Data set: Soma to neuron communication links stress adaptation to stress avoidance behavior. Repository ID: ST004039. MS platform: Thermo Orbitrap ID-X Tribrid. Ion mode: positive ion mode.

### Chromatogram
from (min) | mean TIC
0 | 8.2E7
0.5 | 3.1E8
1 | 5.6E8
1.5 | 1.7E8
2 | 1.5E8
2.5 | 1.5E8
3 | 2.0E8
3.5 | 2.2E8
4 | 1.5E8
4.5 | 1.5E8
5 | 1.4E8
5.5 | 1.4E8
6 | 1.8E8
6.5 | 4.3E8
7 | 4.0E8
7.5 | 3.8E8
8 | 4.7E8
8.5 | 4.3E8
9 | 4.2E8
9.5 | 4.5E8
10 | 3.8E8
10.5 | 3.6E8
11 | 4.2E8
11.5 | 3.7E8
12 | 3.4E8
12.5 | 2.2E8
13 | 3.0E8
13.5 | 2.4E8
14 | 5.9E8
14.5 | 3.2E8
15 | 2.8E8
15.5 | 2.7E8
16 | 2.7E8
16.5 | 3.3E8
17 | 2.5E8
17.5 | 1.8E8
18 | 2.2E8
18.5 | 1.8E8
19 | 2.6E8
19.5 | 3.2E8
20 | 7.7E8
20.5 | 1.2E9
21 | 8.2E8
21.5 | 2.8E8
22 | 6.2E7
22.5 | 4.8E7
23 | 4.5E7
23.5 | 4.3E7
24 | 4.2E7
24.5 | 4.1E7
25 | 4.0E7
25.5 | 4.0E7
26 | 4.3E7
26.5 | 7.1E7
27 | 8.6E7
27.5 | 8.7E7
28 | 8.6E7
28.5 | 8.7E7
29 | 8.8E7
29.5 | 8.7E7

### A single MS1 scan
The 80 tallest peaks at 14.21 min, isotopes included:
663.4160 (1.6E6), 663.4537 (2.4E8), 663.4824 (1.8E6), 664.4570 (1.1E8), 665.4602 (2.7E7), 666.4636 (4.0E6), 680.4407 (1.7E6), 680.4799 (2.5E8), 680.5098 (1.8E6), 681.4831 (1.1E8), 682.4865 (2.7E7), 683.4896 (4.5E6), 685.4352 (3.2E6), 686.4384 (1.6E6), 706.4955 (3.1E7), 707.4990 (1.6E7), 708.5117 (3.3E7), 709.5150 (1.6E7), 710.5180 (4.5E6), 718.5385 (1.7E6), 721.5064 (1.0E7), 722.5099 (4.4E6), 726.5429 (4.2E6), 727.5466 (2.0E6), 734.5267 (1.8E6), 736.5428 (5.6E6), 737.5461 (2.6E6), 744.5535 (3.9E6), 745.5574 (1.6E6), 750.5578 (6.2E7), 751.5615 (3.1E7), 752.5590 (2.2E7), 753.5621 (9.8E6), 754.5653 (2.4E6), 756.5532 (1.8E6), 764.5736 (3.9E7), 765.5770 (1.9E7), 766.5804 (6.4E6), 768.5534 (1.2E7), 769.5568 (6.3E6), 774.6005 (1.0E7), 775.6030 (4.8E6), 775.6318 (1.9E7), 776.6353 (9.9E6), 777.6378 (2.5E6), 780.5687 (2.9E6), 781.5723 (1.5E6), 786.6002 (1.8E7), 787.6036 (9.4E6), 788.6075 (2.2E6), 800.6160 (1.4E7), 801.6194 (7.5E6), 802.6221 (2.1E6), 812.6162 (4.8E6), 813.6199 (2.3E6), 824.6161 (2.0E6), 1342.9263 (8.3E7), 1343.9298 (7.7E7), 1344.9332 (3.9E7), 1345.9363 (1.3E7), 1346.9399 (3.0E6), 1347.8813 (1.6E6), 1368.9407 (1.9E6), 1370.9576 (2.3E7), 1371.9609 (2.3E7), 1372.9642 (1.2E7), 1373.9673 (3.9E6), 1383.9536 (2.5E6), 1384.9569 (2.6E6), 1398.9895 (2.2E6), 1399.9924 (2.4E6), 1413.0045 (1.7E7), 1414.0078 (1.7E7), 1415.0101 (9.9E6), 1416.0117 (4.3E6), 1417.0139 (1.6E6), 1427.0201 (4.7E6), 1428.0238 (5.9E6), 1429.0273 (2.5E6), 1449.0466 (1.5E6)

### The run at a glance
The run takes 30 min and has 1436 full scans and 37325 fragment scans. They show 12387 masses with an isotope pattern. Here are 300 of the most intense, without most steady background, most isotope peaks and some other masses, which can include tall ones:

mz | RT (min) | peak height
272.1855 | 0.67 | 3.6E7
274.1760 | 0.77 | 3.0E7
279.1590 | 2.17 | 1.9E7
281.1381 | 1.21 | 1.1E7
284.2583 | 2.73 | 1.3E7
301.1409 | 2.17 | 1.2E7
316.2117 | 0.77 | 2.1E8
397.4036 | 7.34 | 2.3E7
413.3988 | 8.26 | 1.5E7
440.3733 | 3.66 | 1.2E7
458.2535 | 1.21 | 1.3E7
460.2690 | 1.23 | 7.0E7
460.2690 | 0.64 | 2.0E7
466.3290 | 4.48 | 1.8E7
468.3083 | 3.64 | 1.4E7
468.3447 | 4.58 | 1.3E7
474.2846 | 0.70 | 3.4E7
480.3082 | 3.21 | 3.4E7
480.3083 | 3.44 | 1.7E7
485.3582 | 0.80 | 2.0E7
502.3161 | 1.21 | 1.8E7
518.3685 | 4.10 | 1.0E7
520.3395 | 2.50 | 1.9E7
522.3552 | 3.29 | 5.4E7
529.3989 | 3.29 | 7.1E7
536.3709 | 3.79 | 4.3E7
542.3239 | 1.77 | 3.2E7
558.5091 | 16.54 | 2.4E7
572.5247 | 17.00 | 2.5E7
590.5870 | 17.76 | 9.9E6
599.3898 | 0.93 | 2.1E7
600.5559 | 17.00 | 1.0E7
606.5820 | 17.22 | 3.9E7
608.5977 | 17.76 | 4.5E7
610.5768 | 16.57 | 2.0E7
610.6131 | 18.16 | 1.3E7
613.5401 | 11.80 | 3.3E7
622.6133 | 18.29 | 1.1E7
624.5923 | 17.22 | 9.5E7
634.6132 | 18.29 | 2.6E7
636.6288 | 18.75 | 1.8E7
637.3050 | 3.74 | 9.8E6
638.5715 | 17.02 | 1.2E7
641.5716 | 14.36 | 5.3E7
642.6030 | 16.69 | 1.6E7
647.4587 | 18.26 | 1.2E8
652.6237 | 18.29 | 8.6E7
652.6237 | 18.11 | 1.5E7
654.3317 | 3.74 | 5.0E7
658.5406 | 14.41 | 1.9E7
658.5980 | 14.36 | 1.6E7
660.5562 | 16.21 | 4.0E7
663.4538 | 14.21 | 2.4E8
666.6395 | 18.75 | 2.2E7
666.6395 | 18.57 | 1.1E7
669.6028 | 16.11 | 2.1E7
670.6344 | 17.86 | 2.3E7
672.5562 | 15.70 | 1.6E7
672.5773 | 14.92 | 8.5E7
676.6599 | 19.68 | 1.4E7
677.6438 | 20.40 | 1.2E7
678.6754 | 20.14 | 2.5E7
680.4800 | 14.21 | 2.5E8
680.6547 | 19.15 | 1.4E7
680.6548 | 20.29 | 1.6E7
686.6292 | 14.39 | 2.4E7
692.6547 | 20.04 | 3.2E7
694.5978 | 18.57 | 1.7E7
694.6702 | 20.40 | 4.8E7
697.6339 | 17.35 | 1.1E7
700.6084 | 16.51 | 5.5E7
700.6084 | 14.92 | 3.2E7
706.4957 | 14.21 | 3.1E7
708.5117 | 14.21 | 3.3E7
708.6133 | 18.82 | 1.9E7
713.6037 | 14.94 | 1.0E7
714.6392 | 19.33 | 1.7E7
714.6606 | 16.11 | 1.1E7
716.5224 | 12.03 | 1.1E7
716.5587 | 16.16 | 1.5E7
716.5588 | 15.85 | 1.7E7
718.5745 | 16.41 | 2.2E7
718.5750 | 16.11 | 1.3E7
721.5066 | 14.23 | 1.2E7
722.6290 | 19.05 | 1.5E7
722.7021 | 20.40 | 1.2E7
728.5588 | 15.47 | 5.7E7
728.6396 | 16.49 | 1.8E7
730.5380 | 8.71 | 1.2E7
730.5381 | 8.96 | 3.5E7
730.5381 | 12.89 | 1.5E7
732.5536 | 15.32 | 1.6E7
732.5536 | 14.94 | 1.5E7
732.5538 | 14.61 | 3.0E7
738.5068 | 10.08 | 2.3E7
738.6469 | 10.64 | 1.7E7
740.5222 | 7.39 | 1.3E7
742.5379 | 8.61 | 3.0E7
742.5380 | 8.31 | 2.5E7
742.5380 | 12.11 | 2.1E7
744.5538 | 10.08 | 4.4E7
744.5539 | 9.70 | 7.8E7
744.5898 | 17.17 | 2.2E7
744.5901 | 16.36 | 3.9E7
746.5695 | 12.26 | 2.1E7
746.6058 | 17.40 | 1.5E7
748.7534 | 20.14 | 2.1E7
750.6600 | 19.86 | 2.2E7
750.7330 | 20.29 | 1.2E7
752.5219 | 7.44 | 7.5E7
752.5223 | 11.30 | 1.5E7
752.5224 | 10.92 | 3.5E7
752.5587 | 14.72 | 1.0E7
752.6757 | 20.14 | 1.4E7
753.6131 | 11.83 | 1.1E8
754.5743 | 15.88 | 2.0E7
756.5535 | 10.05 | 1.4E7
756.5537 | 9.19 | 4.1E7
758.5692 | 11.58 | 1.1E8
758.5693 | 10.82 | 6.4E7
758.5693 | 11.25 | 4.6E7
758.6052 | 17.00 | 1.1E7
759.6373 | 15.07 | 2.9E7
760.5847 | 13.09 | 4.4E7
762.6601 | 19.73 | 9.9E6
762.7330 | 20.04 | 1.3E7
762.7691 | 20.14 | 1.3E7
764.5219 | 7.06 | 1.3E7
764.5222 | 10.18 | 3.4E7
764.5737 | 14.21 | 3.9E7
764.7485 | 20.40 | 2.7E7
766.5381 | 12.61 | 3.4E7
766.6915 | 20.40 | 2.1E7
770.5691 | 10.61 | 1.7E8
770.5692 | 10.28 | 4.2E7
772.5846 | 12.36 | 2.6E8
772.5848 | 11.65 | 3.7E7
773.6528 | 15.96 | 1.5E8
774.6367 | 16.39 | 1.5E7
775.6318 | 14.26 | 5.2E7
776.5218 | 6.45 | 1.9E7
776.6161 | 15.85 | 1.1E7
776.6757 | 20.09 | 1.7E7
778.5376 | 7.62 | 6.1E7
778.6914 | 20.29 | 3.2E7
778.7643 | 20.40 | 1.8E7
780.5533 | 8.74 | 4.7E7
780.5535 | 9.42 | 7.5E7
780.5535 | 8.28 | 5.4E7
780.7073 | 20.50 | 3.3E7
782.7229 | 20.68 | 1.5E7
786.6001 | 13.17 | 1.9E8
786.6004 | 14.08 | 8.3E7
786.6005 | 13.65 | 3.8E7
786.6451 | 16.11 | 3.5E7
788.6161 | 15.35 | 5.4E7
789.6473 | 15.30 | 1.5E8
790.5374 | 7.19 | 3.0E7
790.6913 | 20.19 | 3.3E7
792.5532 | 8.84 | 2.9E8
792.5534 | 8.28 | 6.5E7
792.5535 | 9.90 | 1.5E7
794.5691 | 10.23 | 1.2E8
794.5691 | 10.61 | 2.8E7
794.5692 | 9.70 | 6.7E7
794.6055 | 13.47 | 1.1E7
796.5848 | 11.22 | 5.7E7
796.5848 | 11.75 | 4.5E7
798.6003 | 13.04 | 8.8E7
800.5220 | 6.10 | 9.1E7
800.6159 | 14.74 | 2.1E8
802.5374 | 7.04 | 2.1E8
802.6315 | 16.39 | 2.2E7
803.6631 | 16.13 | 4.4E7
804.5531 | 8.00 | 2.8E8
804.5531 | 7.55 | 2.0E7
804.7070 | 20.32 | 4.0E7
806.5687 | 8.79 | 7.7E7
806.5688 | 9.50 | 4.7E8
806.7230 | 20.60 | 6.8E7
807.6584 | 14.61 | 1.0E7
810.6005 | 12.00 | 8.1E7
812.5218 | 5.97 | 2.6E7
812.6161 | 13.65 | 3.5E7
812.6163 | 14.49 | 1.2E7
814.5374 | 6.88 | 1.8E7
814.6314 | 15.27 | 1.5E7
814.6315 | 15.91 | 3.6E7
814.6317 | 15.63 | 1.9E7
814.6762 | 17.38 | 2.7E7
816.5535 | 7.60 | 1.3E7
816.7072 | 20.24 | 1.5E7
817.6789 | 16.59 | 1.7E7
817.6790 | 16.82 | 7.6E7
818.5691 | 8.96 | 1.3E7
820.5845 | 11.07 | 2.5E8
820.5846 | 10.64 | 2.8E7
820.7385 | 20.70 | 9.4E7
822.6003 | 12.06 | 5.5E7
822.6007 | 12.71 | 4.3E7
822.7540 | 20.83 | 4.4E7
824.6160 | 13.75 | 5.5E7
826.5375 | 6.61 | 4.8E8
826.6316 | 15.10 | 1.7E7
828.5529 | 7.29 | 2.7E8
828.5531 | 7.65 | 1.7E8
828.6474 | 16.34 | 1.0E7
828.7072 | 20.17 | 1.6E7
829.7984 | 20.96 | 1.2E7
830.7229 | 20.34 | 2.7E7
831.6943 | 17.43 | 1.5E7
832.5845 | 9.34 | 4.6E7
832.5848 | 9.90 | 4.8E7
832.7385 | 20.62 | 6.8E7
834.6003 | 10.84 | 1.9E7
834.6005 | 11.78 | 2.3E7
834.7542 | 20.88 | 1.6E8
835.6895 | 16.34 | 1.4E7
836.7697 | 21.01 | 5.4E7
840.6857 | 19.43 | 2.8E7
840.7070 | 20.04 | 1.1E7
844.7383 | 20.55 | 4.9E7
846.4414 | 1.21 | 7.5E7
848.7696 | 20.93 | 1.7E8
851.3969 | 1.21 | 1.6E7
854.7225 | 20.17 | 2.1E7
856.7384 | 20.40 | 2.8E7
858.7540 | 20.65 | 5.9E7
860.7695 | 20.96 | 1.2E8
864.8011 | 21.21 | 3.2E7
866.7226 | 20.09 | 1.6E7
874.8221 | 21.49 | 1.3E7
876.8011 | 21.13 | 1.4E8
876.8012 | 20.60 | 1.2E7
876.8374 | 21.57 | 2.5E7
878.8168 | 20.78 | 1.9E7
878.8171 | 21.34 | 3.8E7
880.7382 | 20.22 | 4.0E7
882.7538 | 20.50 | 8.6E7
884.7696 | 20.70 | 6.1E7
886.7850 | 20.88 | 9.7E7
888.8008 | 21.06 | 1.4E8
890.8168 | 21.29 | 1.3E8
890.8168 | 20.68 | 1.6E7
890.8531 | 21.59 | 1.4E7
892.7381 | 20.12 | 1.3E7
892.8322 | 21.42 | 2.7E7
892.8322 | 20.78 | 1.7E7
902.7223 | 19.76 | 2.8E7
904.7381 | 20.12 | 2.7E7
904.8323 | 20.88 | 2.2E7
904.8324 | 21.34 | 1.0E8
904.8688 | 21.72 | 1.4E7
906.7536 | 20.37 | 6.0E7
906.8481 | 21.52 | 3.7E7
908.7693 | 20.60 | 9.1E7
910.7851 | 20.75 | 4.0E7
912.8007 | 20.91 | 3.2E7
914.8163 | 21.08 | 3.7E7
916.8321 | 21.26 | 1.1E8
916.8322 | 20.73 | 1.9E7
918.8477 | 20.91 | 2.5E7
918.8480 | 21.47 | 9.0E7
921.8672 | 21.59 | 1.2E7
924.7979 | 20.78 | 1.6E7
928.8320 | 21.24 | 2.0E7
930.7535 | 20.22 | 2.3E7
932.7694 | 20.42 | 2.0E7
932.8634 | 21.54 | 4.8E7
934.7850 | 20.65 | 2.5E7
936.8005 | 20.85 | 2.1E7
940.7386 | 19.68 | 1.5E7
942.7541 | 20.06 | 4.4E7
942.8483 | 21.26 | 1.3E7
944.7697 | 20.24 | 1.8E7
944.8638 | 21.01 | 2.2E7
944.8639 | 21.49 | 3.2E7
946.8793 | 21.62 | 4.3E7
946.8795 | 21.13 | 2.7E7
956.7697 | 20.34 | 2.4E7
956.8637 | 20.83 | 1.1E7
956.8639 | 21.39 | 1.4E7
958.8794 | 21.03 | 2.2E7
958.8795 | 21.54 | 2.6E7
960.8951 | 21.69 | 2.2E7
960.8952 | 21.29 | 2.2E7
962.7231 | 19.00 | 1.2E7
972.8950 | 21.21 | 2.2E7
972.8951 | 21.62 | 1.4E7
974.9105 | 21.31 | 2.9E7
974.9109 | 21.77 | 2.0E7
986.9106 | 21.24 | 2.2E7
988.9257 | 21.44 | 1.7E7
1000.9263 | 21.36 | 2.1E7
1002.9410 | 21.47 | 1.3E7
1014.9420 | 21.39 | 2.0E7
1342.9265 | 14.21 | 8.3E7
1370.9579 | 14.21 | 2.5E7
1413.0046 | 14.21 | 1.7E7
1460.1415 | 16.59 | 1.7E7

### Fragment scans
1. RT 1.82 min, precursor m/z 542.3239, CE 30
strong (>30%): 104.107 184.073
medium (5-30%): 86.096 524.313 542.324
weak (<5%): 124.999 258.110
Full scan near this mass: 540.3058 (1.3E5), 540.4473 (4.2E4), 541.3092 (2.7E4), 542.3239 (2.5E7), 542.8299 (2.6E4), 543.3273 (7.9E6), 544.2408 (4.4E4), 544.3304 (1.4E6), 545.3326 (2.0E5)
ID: Fragments: 524.313 C28H47NO6P+, 184.073 C5H15NO4P+, 104.107 C5H14NO+, 86.096 C5H12N+. lysophosphatidylcholine; LPC 20:5; C28H48NO7P; [M+H]+. The chain is known only by its carbons and double bonds.

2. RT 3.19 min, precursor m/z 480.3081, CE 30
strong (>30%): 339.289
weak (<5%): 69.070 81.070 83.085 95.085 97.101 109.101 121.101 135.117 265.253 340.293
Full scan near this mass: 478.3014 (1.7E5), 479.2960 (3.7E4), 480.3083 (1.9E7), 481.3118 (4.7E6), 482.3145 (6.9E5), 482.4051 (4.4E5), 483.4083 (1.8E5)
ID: lysophosphatidylethanolamine; LPE 18:1; C23H46NO7P; [M+H]+.

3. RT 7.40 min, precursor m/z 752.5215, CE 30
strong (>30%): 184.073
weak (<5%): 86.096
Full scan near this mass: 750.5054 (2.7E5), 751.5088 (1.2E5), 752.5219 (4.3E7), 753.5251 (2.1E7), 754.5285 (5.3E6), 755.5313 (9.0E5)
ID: Lipid PC 34:5 (C42H74NO8P, [M+H]+); chains and positions are not fixed. (p = 0.99)

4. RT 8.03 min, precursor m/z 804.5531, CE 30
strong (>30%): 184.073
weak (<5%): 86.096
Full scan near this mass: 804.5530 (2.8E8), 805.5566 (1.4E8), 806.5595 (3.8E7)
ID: Lipid PC 38:7 (C46H78NO8P, [M+H]+); chains and positions are not fixed. (p = 1.00)

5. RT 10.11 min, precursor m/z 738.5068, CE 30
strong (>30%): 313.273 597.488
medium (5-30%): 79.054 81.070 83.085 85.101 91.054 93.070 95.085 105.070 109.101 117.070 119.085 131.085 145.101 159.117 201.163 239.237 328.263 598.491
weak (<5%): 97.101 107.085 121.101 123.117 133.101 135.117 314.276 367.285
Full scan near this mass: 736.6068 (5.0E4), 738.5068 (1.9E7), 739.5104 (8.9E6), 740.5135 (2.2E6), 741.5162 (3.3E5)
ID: Fragments are those of a phosphatidylethanolamine. Mass fits PE 36:5, C41H72NO8P, as [M+H]+.

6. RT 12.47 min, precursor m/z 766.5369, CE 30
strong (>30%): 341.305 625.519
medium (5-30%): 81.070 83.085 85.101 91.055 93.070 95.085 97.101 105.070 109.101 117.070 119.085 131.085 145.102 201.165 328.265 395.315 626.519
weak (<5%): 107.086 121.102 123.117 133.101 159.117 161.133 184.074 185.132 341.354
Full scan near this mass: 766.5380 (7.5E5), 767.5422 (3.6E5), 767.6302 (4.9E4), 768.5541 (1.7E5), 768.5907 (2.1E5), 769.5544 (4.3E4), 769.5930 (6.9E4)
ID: [M+H]+ of PE 38:5, C43H76NO8P (rule-based lipid annotation).

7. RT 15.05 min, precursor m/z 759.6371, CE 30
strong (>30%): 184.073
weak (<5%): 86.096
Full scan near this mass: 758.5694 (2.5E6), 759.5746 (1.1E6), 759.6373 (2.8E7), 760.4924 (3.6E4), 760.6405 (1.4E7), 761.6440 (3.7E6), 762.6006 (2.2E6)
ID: Lipid SM 38:1;O2 (C43H87N2O6P, [M+H]+); chains and positions are not fixed. (p = 1.00)

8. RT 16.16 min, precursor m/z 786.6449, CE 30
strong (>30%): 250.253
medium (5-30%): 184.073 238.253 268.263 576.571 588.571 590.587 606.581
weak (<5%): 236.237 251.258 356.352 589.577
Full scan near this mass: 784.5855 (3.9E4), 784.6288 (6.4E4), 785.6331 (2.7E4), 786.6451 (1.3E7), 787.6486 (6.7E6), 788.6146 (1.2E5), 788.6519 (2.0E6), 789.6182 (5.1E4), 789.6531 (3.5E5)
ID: Lipid HexCer 39:1;O3 (C45H87NO9, [M+H]+); chains and positions are not fixed. (p = 0.96)

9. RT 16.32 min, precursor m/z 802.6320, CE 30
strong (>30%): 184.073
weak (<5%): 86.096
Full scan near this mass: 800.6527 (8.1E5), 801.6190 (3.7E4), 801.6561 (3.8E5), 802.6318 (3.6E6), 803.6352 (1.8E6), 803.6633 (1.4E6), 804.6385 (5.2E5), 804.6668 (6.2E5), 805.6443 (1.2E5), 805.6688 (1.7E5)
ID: Lipid PC 37:1 (C45H88NO8P, [M+H]+); chains and positions are not fixed. (p = 1.00)

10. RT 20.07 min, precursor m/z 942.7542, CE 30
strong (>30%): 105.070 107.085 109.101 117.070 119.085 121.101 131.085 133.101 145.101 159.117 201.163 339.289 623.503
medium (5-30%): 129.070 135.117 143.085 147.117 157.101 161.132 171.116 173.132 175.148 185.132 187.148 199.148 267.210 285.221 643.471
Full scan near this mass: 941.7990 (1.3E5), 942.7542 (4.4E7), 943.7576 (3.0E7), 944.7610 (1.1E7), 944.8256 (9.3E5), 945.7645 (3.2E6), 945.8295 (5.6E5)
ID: Peaks explained: 623.503 C41H67O4+, 339.289 C21H39O3+, 201.163 C15H21+. Level 3: TG 58:11 | C61H96O6 | [M+NH4]+.

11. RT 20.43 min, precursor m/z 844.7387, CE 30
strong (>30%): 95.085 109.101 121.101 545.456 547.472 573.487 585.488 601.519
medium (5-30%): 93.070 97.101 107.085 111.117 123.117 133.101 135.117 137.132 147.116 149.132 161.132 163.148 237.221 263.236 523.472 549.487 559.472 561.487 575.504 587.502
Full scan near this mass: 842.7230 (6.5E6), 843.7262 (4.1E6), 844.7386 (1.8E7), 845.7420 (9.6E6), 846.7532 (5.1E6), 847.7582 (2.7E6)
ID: Fragments: 585.488 C38H65O4+, 573.487 C37H65O4+, 547.472 C35H63O4+, 545.456 C35H61O4+. [M+NH4]+ of TG 50:4, C53H94O6 (rule-based lipid annotation).

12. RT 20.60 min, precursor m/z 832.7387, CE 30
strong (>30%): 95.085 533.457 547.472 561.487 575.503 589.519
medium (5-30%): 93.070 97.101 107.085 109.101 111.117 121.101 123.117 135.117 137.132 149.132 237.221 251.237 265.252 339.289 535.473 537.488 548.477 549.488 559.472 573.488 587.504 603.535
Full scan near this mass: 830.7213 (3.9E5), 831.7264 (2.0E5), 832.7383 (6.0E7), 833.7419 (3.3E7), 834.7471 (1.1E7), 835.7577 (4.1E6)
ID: Level 3: TG 49:3 | C52H94O6 | [M+NH4]+. Only the total of carbons and double bonds is known.

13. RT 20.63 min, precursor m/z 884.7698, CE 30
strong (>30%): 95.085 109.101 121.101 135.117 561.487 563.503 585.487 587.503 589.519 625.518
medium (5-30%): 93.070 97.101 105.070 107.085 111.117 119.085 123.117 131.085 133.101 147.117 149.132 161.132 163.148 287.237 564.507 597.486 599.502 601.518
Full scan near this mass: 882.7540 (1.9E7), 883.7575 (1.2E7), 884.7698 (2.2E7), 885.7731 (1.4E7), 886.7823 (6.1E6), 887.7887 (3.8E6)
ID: Level 3: TG 53:5 | C56H98O6 | [M+NH4]+. Sum composition; the individual chains are not resolved.

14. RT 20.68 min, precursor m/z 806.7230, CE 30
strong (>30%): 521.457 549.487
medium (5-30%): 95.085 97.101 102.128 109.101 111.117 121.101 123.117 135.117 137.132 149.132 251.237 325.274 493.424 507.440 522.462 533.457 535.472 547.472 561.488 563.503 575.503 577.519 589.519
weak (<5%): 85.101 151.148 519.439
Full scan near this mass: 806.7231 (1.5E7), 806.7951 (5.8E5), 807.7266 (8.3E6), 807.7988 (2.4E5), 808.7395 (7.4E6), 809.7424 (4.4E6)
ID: Level 3: TG 47:2 | C50H92O6 | [M+NH4]+.

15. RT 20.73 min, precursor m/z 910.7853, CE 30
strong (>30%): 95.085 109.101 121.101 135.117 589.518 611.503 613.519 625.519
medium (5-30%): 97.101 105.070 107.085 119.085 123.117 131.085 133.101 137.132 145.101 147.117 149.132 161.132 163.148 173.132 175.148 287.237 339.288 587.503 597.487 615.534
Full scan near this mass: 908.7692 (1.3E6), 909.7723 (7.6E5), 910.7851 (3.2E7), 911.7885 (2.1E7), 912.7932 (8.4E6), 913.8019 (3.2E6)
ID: [M+NH4]+ of TG 55:6, C58H100O6 (rule-based lipid annotation).

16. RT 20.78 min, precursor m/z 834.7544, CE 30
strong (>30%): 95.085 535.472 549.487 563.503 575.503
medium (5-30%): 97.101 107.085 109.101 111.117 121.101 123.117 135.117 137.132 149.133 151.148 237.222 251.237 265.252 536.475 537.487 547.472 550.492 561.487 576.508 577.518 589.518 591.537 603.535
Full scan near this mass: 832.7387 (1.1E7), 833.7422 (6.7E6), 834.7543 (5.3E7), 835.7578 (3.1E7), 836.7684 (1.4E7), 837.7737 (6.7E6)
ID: Fragment formulas: 575.503 C37H67O4+, 563.503 C36H67O4+, 549.487 C35H65O4+, 535.472 C34H63O4+, 109.101 C8H13+, 95.085 C7H11+. Level 3: TG 49:2 | C52H96O6 | [M+NH4]+.

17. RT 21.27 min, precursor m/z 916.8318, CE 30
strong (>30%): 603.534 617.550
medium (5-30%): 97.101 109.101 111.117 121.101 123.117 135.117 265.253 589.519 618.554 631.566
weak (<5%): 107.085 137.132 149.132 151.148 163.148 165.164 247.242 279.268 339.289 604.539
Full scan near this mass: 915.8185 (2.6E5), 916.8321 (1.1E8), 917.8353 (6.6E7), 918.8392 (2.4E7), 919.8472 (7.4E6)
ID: Assigned ions: 617.550 C40H73O4+, 603.534 C39H71O4+. Level 3: TG 55:3 | C58H106O6 | [M+NH4]+.

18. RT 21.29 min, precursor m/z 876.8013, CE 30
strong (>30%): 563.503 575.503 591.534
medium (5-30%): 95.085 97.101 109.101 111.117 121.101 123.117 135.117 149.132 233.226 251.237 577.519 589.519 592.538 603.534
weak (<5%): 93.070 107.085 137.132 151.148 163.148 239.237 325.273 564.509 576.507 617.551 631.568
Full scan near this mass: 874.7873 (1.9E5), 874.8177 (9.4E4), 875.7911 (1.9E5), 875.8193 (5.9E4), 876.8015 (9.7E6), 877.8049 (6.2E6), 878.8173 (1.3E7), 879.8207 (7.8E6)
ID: Assigned ions: 603.534 C39H71O4+, 591.534 C38H71O4+, 575.503 C37H67O4+, 563.503 C36H67O4+, 109.101 C8H13+, 95.085 C7H11+. [M+NH4]+ of TG 52:2, C55H102O6 (rule-based lipid annotation).

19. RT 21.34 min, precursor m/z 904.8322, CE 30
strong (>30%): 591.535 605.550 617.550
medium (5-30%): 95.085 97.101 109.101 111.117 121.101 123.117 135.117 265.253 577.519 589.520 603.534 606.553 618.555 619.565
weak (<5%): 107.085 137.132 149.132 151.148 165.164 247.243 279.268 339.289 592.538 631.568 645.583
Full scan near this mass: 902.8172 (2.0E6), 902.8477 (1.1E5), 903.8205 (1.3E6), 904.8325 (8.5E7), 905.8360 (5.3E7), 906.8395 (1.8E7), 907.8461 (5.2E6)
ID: Level 3: TG 54:2 | C57H106O6 | [M+NH4]+.

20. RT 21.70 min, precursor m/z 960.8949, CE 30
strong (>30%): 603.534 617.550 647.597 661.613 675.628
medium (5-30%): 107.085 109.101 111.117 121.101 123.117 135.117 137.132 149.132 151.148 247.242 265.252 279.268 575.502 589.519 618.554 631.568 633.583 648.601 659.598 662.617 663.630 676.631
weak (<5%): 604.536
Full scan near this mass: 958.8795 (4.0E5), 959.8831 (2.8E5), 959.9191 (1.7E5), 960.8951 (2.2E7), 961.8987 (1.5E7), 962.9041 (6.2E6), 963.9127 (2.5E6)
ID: [M+NH4]+ of TG 58:2, C61H114O6 (rule-based lipid annotation). Sum composition; the individual chains are not resolved.

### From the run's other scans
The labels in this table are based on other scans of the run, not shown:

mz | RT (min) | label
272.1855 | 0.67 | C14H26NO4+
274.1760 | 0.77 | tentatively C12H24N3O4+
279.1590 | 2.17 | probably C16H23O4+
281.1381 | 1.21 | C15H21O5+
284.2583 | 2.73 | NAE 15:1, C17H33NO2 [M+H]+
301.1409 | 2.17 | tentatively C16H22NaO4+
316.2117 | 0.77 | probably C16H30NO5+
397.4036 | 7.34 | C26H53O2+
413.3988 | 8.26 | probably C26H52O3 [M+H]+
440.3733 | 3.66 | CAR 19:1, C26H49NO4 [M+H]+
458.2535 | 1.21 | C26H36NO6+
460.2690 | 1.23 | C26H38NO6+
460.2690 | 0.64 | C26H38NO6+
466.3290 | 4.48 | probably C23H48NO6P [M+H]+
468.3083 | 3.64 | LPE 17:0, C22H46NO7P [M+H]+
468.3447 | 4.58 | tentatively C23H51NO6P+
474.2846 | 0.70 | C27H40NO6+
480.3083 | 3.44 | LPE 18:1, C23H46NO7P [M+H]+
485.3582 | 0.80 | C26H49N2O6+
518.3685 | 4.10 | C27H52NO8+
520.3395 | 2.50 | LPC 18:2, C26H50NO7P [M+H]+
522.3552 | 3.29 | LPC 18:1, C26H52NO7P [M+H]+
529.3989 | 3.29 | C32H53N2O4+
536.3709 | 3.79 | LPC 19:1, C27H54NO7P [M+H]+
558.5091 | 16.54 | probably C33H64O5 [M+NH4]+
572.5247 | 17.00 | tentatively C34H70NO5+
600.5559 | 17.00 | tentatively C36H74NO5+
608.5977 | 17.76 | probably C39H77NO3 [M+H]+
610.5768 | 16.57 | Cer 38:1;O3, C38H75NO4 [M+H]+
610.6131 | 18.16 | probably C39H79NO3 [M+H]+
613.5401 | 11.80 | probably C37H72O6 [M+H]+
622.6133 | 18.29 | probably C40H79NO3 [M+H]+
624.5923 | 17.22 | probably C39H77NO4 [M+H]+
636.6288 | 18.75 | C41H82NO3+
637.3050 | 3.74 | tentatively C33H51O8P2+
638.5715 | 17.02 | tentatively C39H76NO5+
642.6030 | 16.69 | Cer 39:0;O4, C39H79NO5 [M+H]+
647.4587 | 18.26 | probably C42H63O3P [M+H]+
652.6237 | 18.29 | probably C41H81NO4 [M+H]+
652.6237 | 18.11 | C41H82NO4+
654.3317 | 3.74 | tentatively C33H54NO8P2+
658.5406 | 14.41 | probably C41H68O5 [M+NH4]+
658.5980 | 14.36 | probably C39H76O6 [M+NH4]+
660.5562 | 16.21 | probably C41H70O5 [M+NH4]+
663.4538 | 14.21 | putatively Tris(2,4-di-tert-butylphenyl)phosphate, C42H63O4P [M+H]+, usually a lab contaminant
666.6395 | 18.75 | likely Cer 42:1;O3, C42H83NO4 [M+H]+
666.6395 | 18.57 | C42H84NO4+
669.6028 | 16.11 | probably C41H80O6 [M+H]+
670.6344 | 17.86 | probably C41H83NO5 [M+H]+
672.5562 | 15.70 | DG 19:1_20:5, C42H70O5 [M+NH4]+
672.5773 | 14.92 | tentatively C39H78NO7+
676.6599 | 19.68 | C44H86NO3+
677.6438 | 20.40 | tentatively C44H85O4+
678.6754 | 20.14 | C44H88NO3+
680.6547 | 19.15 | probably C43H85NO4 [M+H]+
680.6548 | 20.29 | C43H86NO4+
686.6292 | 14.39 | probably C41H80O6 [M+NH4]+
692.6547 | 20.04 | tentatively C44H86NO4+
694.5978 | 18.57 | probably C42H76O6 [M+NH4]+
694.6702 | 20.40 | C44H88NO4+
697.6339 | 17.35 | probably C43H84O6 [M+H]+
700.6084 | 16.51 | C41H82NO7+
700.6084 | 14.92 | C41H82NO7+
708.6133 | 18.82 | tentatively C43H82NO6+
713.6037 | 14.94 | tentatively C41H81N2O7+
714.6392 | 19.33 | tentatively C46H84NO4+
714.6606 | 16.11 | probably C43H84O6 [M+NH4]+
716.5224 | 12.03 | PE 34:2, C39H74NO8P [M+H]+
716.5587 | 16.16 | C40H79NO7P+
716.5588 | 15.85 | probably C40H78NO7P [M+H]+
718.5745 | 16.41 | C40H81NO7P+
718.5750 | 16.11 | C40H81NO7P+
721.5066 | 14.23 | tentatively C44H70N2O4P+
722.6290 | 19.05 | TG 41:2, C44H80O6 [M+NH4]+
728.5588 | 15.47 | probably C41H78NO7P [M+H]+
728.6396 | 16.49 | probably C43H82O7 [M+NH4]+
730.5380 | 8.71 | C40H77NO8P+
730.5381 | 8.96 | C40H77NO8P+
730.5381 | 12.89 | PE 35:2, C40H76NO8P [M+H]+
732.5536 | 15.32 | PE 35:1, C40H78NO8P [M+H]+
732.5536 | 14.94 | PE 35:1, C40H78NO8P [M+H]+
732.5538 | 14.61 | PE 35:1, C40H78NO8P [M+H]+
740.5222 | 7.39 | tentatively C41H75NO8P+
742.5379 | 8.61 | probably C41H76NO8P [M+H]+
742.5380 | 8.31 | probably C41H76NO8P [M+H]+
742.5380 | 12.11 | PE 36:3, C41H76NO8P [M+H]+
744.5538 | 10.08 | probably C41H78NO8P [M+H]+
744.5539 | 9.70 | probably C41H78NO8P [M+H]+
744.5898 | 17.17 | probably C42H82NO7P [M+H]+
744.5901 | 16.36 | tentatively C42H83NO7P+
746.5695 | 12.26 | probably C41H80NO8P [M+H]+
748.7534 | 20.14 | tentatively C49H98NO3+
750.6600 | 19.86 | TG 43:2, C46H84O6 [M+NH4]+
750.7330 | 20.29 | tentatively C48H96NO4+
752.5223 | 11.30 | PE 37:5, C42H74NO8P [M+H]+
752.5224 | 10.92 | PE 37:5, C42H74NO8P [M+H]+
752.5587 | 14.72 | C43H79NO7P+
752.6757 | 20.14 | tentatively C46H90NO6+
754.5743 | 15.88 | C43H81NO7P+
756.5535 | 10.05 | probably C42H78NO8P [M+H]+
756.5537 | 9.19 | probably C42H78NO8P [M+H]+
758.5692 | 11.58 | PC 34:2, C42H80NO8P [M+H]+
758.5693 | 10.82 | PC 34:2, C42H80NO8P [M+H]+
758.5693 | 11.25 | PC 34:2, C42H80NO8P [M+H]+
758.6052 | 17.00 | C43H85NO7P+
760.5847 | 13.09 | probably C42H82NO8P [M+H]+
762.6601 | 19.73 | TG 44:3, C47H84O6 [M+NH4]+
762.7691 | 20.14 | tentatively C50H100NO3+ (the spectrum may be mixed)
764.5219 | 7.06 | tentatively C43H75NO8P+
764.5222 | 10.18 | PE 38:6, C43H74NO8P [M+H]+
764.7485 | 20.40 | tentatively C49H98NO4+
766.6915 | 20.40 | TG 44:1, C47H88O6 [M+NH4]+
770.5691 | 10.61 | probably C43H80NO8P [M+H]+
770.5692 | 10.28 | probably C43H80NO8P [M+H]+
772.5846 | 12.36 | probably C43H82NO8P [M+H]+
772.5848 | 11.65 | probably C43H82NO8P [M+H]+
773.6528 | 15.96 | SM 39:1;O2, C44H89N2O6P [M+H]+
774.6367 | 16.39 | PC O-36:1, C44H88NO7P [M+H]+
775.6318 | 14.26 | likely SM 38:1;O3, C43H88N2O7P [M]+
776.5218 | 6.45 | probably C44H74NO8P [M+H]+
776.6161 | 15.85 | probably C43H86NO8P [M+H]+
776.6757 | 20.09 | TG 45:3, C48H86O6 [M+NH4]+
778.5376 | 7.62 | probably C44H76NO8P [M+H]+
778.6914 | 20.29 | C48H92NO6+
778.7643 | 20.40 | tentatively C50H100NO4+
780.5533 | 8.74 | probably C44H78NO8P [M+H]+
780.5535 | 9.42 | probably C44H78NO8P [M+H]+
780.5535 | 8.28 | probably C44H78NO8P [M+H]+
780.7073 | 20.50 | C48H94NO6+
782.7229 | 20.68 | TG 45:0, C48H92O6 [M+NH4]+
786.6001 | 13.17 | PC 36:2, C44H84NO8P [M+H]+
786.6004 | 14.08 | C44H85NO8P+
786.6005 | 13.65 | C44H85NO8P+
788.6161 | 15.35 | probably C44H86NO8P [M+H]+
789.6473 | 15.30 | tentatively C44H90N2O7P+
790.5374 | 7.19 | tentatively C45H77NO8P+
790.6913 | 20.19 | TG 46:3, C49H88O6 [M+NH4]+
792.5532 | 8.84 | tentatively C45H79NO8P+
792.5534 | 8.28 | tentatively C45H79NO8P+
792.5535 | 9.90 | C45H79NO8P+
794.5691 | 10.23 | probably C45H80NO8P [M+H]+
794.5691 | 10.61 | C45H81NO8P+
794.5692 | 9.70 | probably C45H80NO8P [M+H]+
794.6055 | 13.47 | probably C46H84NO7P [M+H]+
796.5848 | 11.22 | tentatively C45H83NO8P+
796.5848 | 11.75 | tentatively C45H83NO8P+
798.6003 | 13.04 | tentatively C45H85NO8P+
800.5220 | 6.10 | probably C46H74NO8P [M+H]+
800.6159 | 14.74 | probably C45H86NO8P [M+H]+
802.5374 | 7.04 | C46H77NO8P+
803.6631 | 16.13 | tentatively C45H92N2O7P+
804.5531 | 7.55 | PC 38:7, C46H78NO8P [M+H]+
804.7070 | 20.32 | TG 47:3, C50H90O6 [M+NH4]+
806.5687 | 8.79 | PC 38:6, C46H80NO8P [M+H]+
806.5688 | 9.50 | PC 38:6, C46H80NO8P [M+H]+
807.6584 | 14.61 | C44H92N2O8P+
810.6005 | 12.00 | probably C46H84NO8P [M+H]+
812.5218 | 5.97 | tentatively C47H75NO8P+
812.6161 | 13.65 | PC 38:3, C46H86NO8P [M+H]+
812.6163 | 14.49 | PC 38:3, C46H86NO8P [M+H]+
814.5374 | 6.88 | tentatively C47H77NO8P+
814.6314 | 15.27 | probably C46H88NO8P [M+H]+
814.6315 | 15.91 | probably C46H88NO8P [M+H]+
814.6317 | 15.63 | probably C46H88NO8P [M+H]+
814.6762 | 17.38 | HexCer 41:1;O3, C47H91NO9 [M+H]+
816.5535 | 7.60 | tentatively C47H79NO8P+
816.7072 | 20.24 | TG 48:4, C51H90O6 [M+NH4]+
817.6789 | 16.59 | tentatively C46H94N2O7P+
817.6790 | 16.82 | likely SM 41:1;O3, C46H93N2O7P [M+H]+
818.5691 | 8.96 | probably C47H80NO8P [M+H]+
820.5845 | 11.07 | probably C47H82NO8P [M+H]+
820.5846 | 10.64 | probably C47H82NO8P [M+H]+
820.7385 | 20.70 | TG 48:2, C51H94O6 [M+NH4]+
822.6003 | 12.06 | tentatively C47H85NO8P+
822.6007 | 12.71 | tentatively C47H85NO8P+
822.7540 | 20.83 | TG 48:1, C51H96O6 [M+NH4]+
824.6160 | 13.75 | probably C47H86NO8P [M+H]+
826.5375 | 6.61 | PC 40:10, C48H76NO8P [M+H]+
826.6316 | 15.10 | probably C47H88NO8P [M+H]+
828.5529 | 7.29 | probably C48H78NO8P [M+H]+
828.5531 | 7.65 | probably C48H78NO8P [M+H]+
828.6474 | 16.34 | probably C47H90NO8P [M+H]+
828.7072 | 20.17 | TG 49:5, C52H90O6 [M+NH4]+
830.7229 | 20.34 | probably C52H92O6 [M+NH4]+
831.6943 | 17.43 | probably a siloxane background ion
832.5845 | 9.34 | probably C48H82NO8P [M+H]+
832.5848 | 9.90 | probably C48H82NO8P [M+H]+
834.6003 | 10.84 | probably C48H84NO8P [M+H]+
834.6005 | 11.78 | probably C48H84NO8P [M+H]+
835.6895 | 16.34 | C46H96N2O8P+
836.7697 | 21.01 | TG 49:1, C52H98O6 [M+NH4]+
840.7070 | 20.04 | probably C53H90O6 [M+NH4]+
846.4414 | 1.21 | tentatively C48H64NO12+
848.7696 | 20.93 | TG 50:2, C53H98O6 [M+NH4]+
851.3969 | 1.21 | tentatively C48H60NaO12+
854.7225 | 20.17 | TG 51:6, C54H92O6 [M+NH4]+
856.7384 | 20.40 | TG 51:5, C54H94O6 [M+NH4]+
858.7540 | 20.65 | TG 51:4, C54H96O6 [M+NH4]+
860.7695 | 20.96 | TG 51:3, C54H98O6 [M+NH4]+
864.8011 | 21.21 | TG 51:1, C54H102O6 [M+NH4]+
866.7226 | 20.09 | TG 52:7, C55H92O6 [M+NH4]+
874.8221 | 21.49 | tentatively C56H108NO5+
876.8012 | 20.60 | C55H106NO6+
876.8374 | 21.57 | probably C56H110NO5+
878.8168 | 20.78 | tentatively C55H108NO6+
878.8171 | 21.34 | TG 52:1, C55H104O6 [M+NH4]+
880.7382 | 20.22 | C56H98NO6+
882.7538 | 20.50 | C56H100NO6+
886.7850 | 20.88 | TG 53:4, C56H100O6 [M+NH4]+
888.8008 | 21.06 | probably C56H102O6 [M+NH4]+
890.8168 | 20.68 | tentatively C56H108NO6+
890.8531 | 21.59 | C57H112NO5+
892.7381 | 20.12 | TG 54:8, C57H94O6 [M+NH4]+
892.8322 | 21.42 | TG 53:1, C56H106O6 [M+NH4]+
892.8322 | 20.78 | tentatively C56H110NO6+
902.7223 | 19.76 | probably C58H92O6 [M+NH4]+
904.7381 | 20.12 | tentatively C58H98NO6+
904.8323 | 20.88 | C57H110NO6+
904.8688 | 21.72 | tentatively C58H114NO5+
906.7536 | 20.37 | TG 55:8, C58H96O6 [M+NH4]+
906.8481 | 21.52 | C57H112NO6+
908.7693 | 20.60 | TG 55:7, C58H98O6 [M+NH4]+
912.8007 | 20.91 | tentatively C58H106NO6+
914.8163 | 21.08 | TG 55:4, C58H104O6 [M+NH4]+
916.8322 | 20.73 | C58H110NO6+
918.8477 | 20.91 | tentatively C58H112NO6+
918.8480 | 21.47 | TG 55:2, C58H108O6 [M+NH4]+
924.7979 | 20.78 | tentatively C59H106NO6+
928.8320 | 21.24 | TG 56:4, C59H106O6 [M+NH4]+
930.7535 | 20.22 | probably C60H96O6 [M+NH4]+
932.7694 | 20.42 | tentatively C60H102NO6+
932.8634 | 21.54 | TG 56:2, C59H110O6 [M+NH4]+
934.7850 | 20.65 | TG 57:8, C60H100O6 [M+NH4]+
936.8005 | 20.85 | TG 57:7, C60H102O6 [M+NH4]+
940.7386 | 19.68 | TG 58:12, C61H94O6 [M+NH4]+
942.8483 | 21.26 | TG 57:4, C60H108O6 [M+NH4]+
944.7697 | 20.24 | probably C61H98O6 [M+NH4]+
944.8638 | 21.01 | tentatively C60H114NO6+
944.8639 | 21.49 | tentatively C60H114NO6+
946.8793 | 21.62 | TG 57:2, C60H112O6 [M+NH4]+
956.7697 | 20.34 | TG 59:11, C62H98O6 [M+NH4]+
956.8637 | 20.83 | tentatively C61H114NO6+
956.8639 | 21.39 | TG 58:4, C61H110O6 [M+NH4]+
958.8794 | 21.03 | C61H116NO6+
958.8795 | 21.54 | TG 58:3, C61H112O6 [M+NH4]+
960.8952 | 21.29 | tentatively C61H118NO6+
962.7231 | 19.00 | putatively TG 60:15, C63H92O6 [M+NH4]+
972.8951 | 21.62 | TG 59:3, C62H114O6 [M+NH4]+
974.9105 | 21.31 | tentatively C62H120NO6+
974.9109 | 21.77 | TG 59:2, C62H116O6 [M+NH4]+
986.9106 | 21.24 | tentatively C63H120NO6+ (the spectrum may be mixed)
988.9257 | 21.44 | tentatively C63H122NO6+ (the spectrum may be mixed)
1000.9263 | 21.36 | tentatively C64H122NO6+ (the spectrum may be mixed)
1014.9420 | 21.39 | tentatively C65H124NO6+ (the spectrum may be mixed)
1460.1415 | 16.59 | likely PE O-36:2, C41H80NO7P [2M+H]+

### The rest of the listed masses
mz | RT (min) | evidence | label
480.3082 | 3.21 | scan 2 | LPE 18:1, C23H46NO7P [M+H]+
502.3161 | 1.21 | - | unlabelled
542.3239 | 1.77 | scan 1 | LPC 20:5, C28H48NO7P [M+H]+
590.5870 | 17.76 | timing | probably [M+H-H2O]+ of the molecule that gives 608.5977 (C39H77NO3)
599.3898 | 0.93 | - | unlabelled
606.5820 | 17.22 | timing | probably [M+H-H2O]+ of the molecule that gives 624.5923 (C39H77NO4)
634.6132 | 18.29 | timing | probably [M+H-H2O]+ of the molecule that gives 652.6237 (C41H81NO4)
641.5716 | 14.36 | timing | probably [M+H]+ of the molecule that gives 658.5980 (C39H76O6)
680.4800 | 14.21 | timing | probably [M+NH4]+ of the molecule that gives 663.4538 (putatively Tris(2,4-di-tert-butylphenyl)phosphate), usually a lab contaminant
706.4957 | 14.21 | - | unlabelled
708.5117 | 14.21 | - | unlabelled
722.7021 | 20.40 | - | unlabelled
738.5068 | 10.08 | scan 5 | PE 36:5, C41H72NO8P [M+H]+
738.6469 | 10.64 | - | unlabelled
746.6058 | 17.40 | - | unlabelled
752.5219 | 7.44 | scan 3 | PC 34:5, C42H74NO8P [M+H]+
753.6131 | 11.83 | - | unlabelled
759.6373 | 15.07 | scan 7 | SM 38:1;O2, C43H87N2O6P [M+H]+
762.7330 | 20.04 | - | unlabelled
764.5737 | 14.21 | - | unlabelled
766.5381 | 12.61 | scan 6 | PE 38:5, C43H76NO8P [M+H]+
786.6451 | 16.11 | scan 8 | HexCer 39:1;O3, C45H87NO9 [M+H]+
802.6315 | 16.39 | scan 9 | PC 37:1, C45H88NO8P [M+H]+
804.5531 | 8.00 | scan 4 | PC 38:7, C46H78NO8P [M+H]+
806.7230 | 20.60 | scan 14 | TG 47:2, C50H92O6 [M+NH4]+
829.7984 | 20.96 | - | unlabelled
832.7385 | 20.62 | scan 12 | TG 49:3, C52H94O6 [M+NH4]+
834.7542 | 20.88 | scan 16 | TG 49:2, C52H96O6 [M+NH4]+
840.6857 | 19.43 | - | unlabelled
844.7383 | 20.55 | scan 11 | TG 50:4, C53H94O6 [M+NH4]+
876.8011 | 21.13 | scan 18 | TG 52:2, C55H102O6 [M+NH4]+
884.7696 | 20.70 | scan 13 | TG 53:5, C56H98O6 [M+NH4]+
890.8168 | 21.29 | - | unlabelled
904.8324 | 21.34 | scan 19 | TG 54:2, C57H106O6 [M+NH4]+
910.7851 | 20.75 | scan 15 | TG 55:6, C58H100O6 [M+NH4]+
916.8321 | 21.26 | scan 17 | TG 55:3, C58H106O6 [M+NH4]+
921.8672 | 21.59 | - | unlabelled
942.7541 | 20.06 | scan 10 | TG 58:11, C61H96O6 [M+NH4]+
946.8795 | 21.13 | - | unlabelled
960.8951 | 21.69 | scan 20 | TG 58:2, C61H114O6 [M+NH4]+
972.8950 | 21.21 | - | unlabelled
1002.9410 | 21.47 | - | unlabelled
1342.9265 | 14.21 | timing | probably [2M+NH4]+ of the molecule that gives 663.4538 (putatively Tris(2,4-di-tert-butylphenyl)phosphate), usually a lab contaminant
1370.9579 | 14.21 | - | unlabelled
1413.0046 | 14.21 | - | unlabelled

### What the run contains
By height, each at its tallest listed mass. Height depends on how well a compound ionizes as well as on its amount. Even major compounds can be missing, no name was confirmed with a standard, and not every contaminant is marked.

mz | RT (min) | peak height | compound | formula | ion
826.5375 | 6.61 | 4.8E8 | PC 40:10 | C48H76NO8P | [M+H]+
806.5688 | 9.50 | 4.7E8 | PC 38:6 | C46H80NO8P | [M+H]+
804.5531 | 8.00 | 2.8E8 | PC 38:7 | C46H78NO8P | [M+H]+
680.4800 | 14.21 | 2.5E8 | putatively Tris(2,4-di-tert-butylphenyl)phosphate, usually a lab contaminant | C42H63O4P | probably [M+NH4]+
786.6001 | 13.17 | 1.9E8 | PC 36:2 | C44H84NO8P | [M+H]+
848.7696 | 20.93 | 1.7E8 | TG 50:2 | C53H98O6 | [M+NH4]+
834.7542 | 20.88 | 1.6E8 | TG 49:2 | C52H96O6 | [M+NH4]+
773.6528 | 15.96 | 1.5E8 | SM 39:1;O2 | C44H89N2O6P | [M+H]+
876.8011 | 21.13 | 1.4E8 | TG 52:2 | C55H102O6 | [M+NH4]+
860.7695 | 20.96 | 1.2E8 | TG 51:3 | C54H98O6 | [M+NH4]+
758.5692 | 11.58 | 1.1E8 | PC 34:2 | C42H80NO8P | [M+H]+
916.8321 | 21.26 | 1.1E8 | TG 55:3 | C58H106O6 | [M+NH4]+
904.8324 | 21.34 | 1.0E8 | TG 54:2 | C57H106O6 | [M+NH4]+
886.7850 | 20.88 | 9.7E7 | TG 53:4 | C56H100O6 | [M+NH4]+
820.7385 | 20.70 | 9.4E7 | TG 48:2 | C51H94O6 | [M+NH4]+
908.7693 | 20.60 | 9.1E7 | TG 55:7 | C58H98O6 | [M+NH4]+
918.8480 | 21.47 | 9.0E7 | TG 55:2 | C58H108O6 | [M+NH4]+
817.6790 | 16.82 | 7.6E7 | likely SM 41:1;O3 | C46H93N2O7P | [M+H]+
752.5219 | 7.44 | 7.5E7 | PC 34:5 | C42H74NO8P | [M+H]+
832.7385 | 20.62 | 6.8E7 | TG 49:3 | C52H94O6 | [M+NH4]+
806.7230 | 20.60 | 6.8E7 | TG 47:2 | C50H92O6 | [M+NH4]+
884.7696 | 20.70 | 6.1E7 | TG 53:5 | C56H98O6 | [M+NH4]+
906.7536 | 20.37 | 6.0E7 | TG 55:8 | C58H96O6 | [M+NH4]+
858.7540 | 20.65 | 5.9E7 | TG 51:4 | C54H96O6 | [M+NH4]+
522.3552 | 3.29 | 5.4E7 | LPC 18:1 | C26H52NO7P | [M+H]+
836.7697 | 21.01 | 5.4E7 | TG 49:1 | C52H98O6 | [M+NH4]+
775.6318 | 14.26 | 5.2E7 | likely SM 38:1;O3 | C43H88N2O7P | [M]+
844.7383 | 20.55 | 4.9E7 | TG 50:4 | C53H94O6 | [M+NH4]+
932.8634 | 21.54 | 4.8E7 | TG 56:2 | C59H110O6 | [M+NH4]+
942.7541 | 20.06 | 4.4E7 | TG 58:11 | C61H96O6 | [M+NH4]+
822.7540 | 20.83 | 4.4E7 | TG 48:1 | C51H96O6 | [M+NH4]+
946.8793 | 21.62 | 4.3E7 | TG 57:2 | C60H112O6 | [M+NH4]+
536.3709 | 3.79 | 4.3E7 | LPC 19:1 | C27H54NO7P | [M+H]+
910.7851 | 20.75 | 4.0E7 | TG 55:6 | C58H100O6 | [M+NH4]+
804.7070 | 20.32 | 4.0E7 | TG 47:3 | C50H90O6 | [M+NH4]+
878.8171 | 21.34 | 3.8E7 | TG 52:1 | C55H104O6 | [M+NH4]+
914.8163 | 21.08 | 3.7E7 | TG 55:4 | C58H104O6 | [M+NH4]+
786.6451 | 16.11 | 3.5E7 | HexCer 39:1;O3 | C45H87NO9 | [M+H]+
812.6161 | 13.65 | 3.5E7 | PC 38:3 | C46H86NO8P | [M+H]+
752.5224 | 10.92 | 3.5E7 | PE 37:5 | C42H74NO8P | [M+H]+
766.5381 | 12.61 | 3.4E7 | PE 38:5 | C43H76NO8P | [M+H]+
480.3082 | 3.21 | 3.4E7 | LPE 18:1 | C23H46NO7P | [M+H]+
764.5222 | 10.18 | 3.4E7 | PE 38:6 | C43H74NO8P | [M+H]+
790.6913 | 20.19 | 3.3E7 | TG 46:3 | C49H88O6 | [M+NH4]+
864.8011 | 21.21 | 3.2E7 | TG 51:1 | C54H102O6 | [M+NH4]+
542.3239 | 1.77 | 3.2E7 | LPC 20:5 | C28H48NO7P | [M+H]+
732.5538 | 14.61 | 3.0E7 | PE 35:1 | C40H78NO8P | [M+H]+
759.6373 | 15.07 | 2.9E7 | SM 38:1;O2 | C43H87N2O6P | [M+H]+
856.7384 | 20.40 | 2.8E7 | TG 51:5 | C54H94O6 | [M+NH4]+
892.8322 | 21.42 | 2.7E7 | TG 53:1 | C56H106O6 | [M+NH4]+
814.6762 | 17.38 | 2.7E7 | HexCer 41:1;O3 | C47H91NO9 | [M+H]+
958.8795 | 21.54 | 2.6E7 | TG 58:3 | C61H112O6 | [M+NH4]+
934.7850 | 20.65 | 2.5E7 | TG 57:8 | C60H100O6 | [M+NH4]+
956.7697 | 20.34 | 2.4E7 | TG 59:11 | C62H98O6 | [M+NH4]+
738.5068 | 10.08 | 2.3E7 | PE 36:5 | C41H72NO8P | [M+H]+
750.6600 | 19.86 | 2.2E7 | TG 43:2 | C46H84O6 | [M+NH4]+
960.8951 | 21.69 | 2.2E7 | TG 58:2 | C61H114O6 | [M+NH4]+
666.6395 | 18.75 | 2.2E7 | likely Cer 42:1;O3 | C42H83NO4 | [M+H]+
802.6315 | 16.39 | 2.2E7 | PC 37:1 | C45H88NO8P | [M+H]+
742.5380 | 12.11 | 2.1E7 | PE 36:3 | C41H76NO8P | [M+H]+
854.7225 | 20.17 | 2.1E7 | TG 51:6 | C54H92O6 | [M+NH4]+
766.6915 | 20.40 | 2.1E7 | TG 44:1 | C47H88O6 | [M+NH4]+
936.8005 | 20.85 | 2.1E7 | TG 57:7 | C60H102O6 | [M+NH4]+
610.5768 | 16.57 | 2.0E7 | Cer 38:1;O3 | C38H75NO4 | [M+H]+
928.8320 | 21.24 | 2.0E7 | TG 56:4 | C59H106O6 | [M+NH4]+
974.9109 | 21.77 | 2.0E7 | TG 59:2 | C62H116O6 | [M+NH4]+
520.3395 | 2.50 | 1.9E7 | LPC 18:2 | C26H50NO7P | [M+H]+
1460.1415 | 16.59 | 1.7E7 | likely PE O-36:2 | C41H80NO7P | [2M+H]+
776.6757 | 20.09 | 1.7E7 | TG 45:3 | C48H86O6 | [M+NH4]+
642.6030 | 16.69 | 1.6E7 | Cer 39:0;O4 | C39H79NO5 | [M+H]+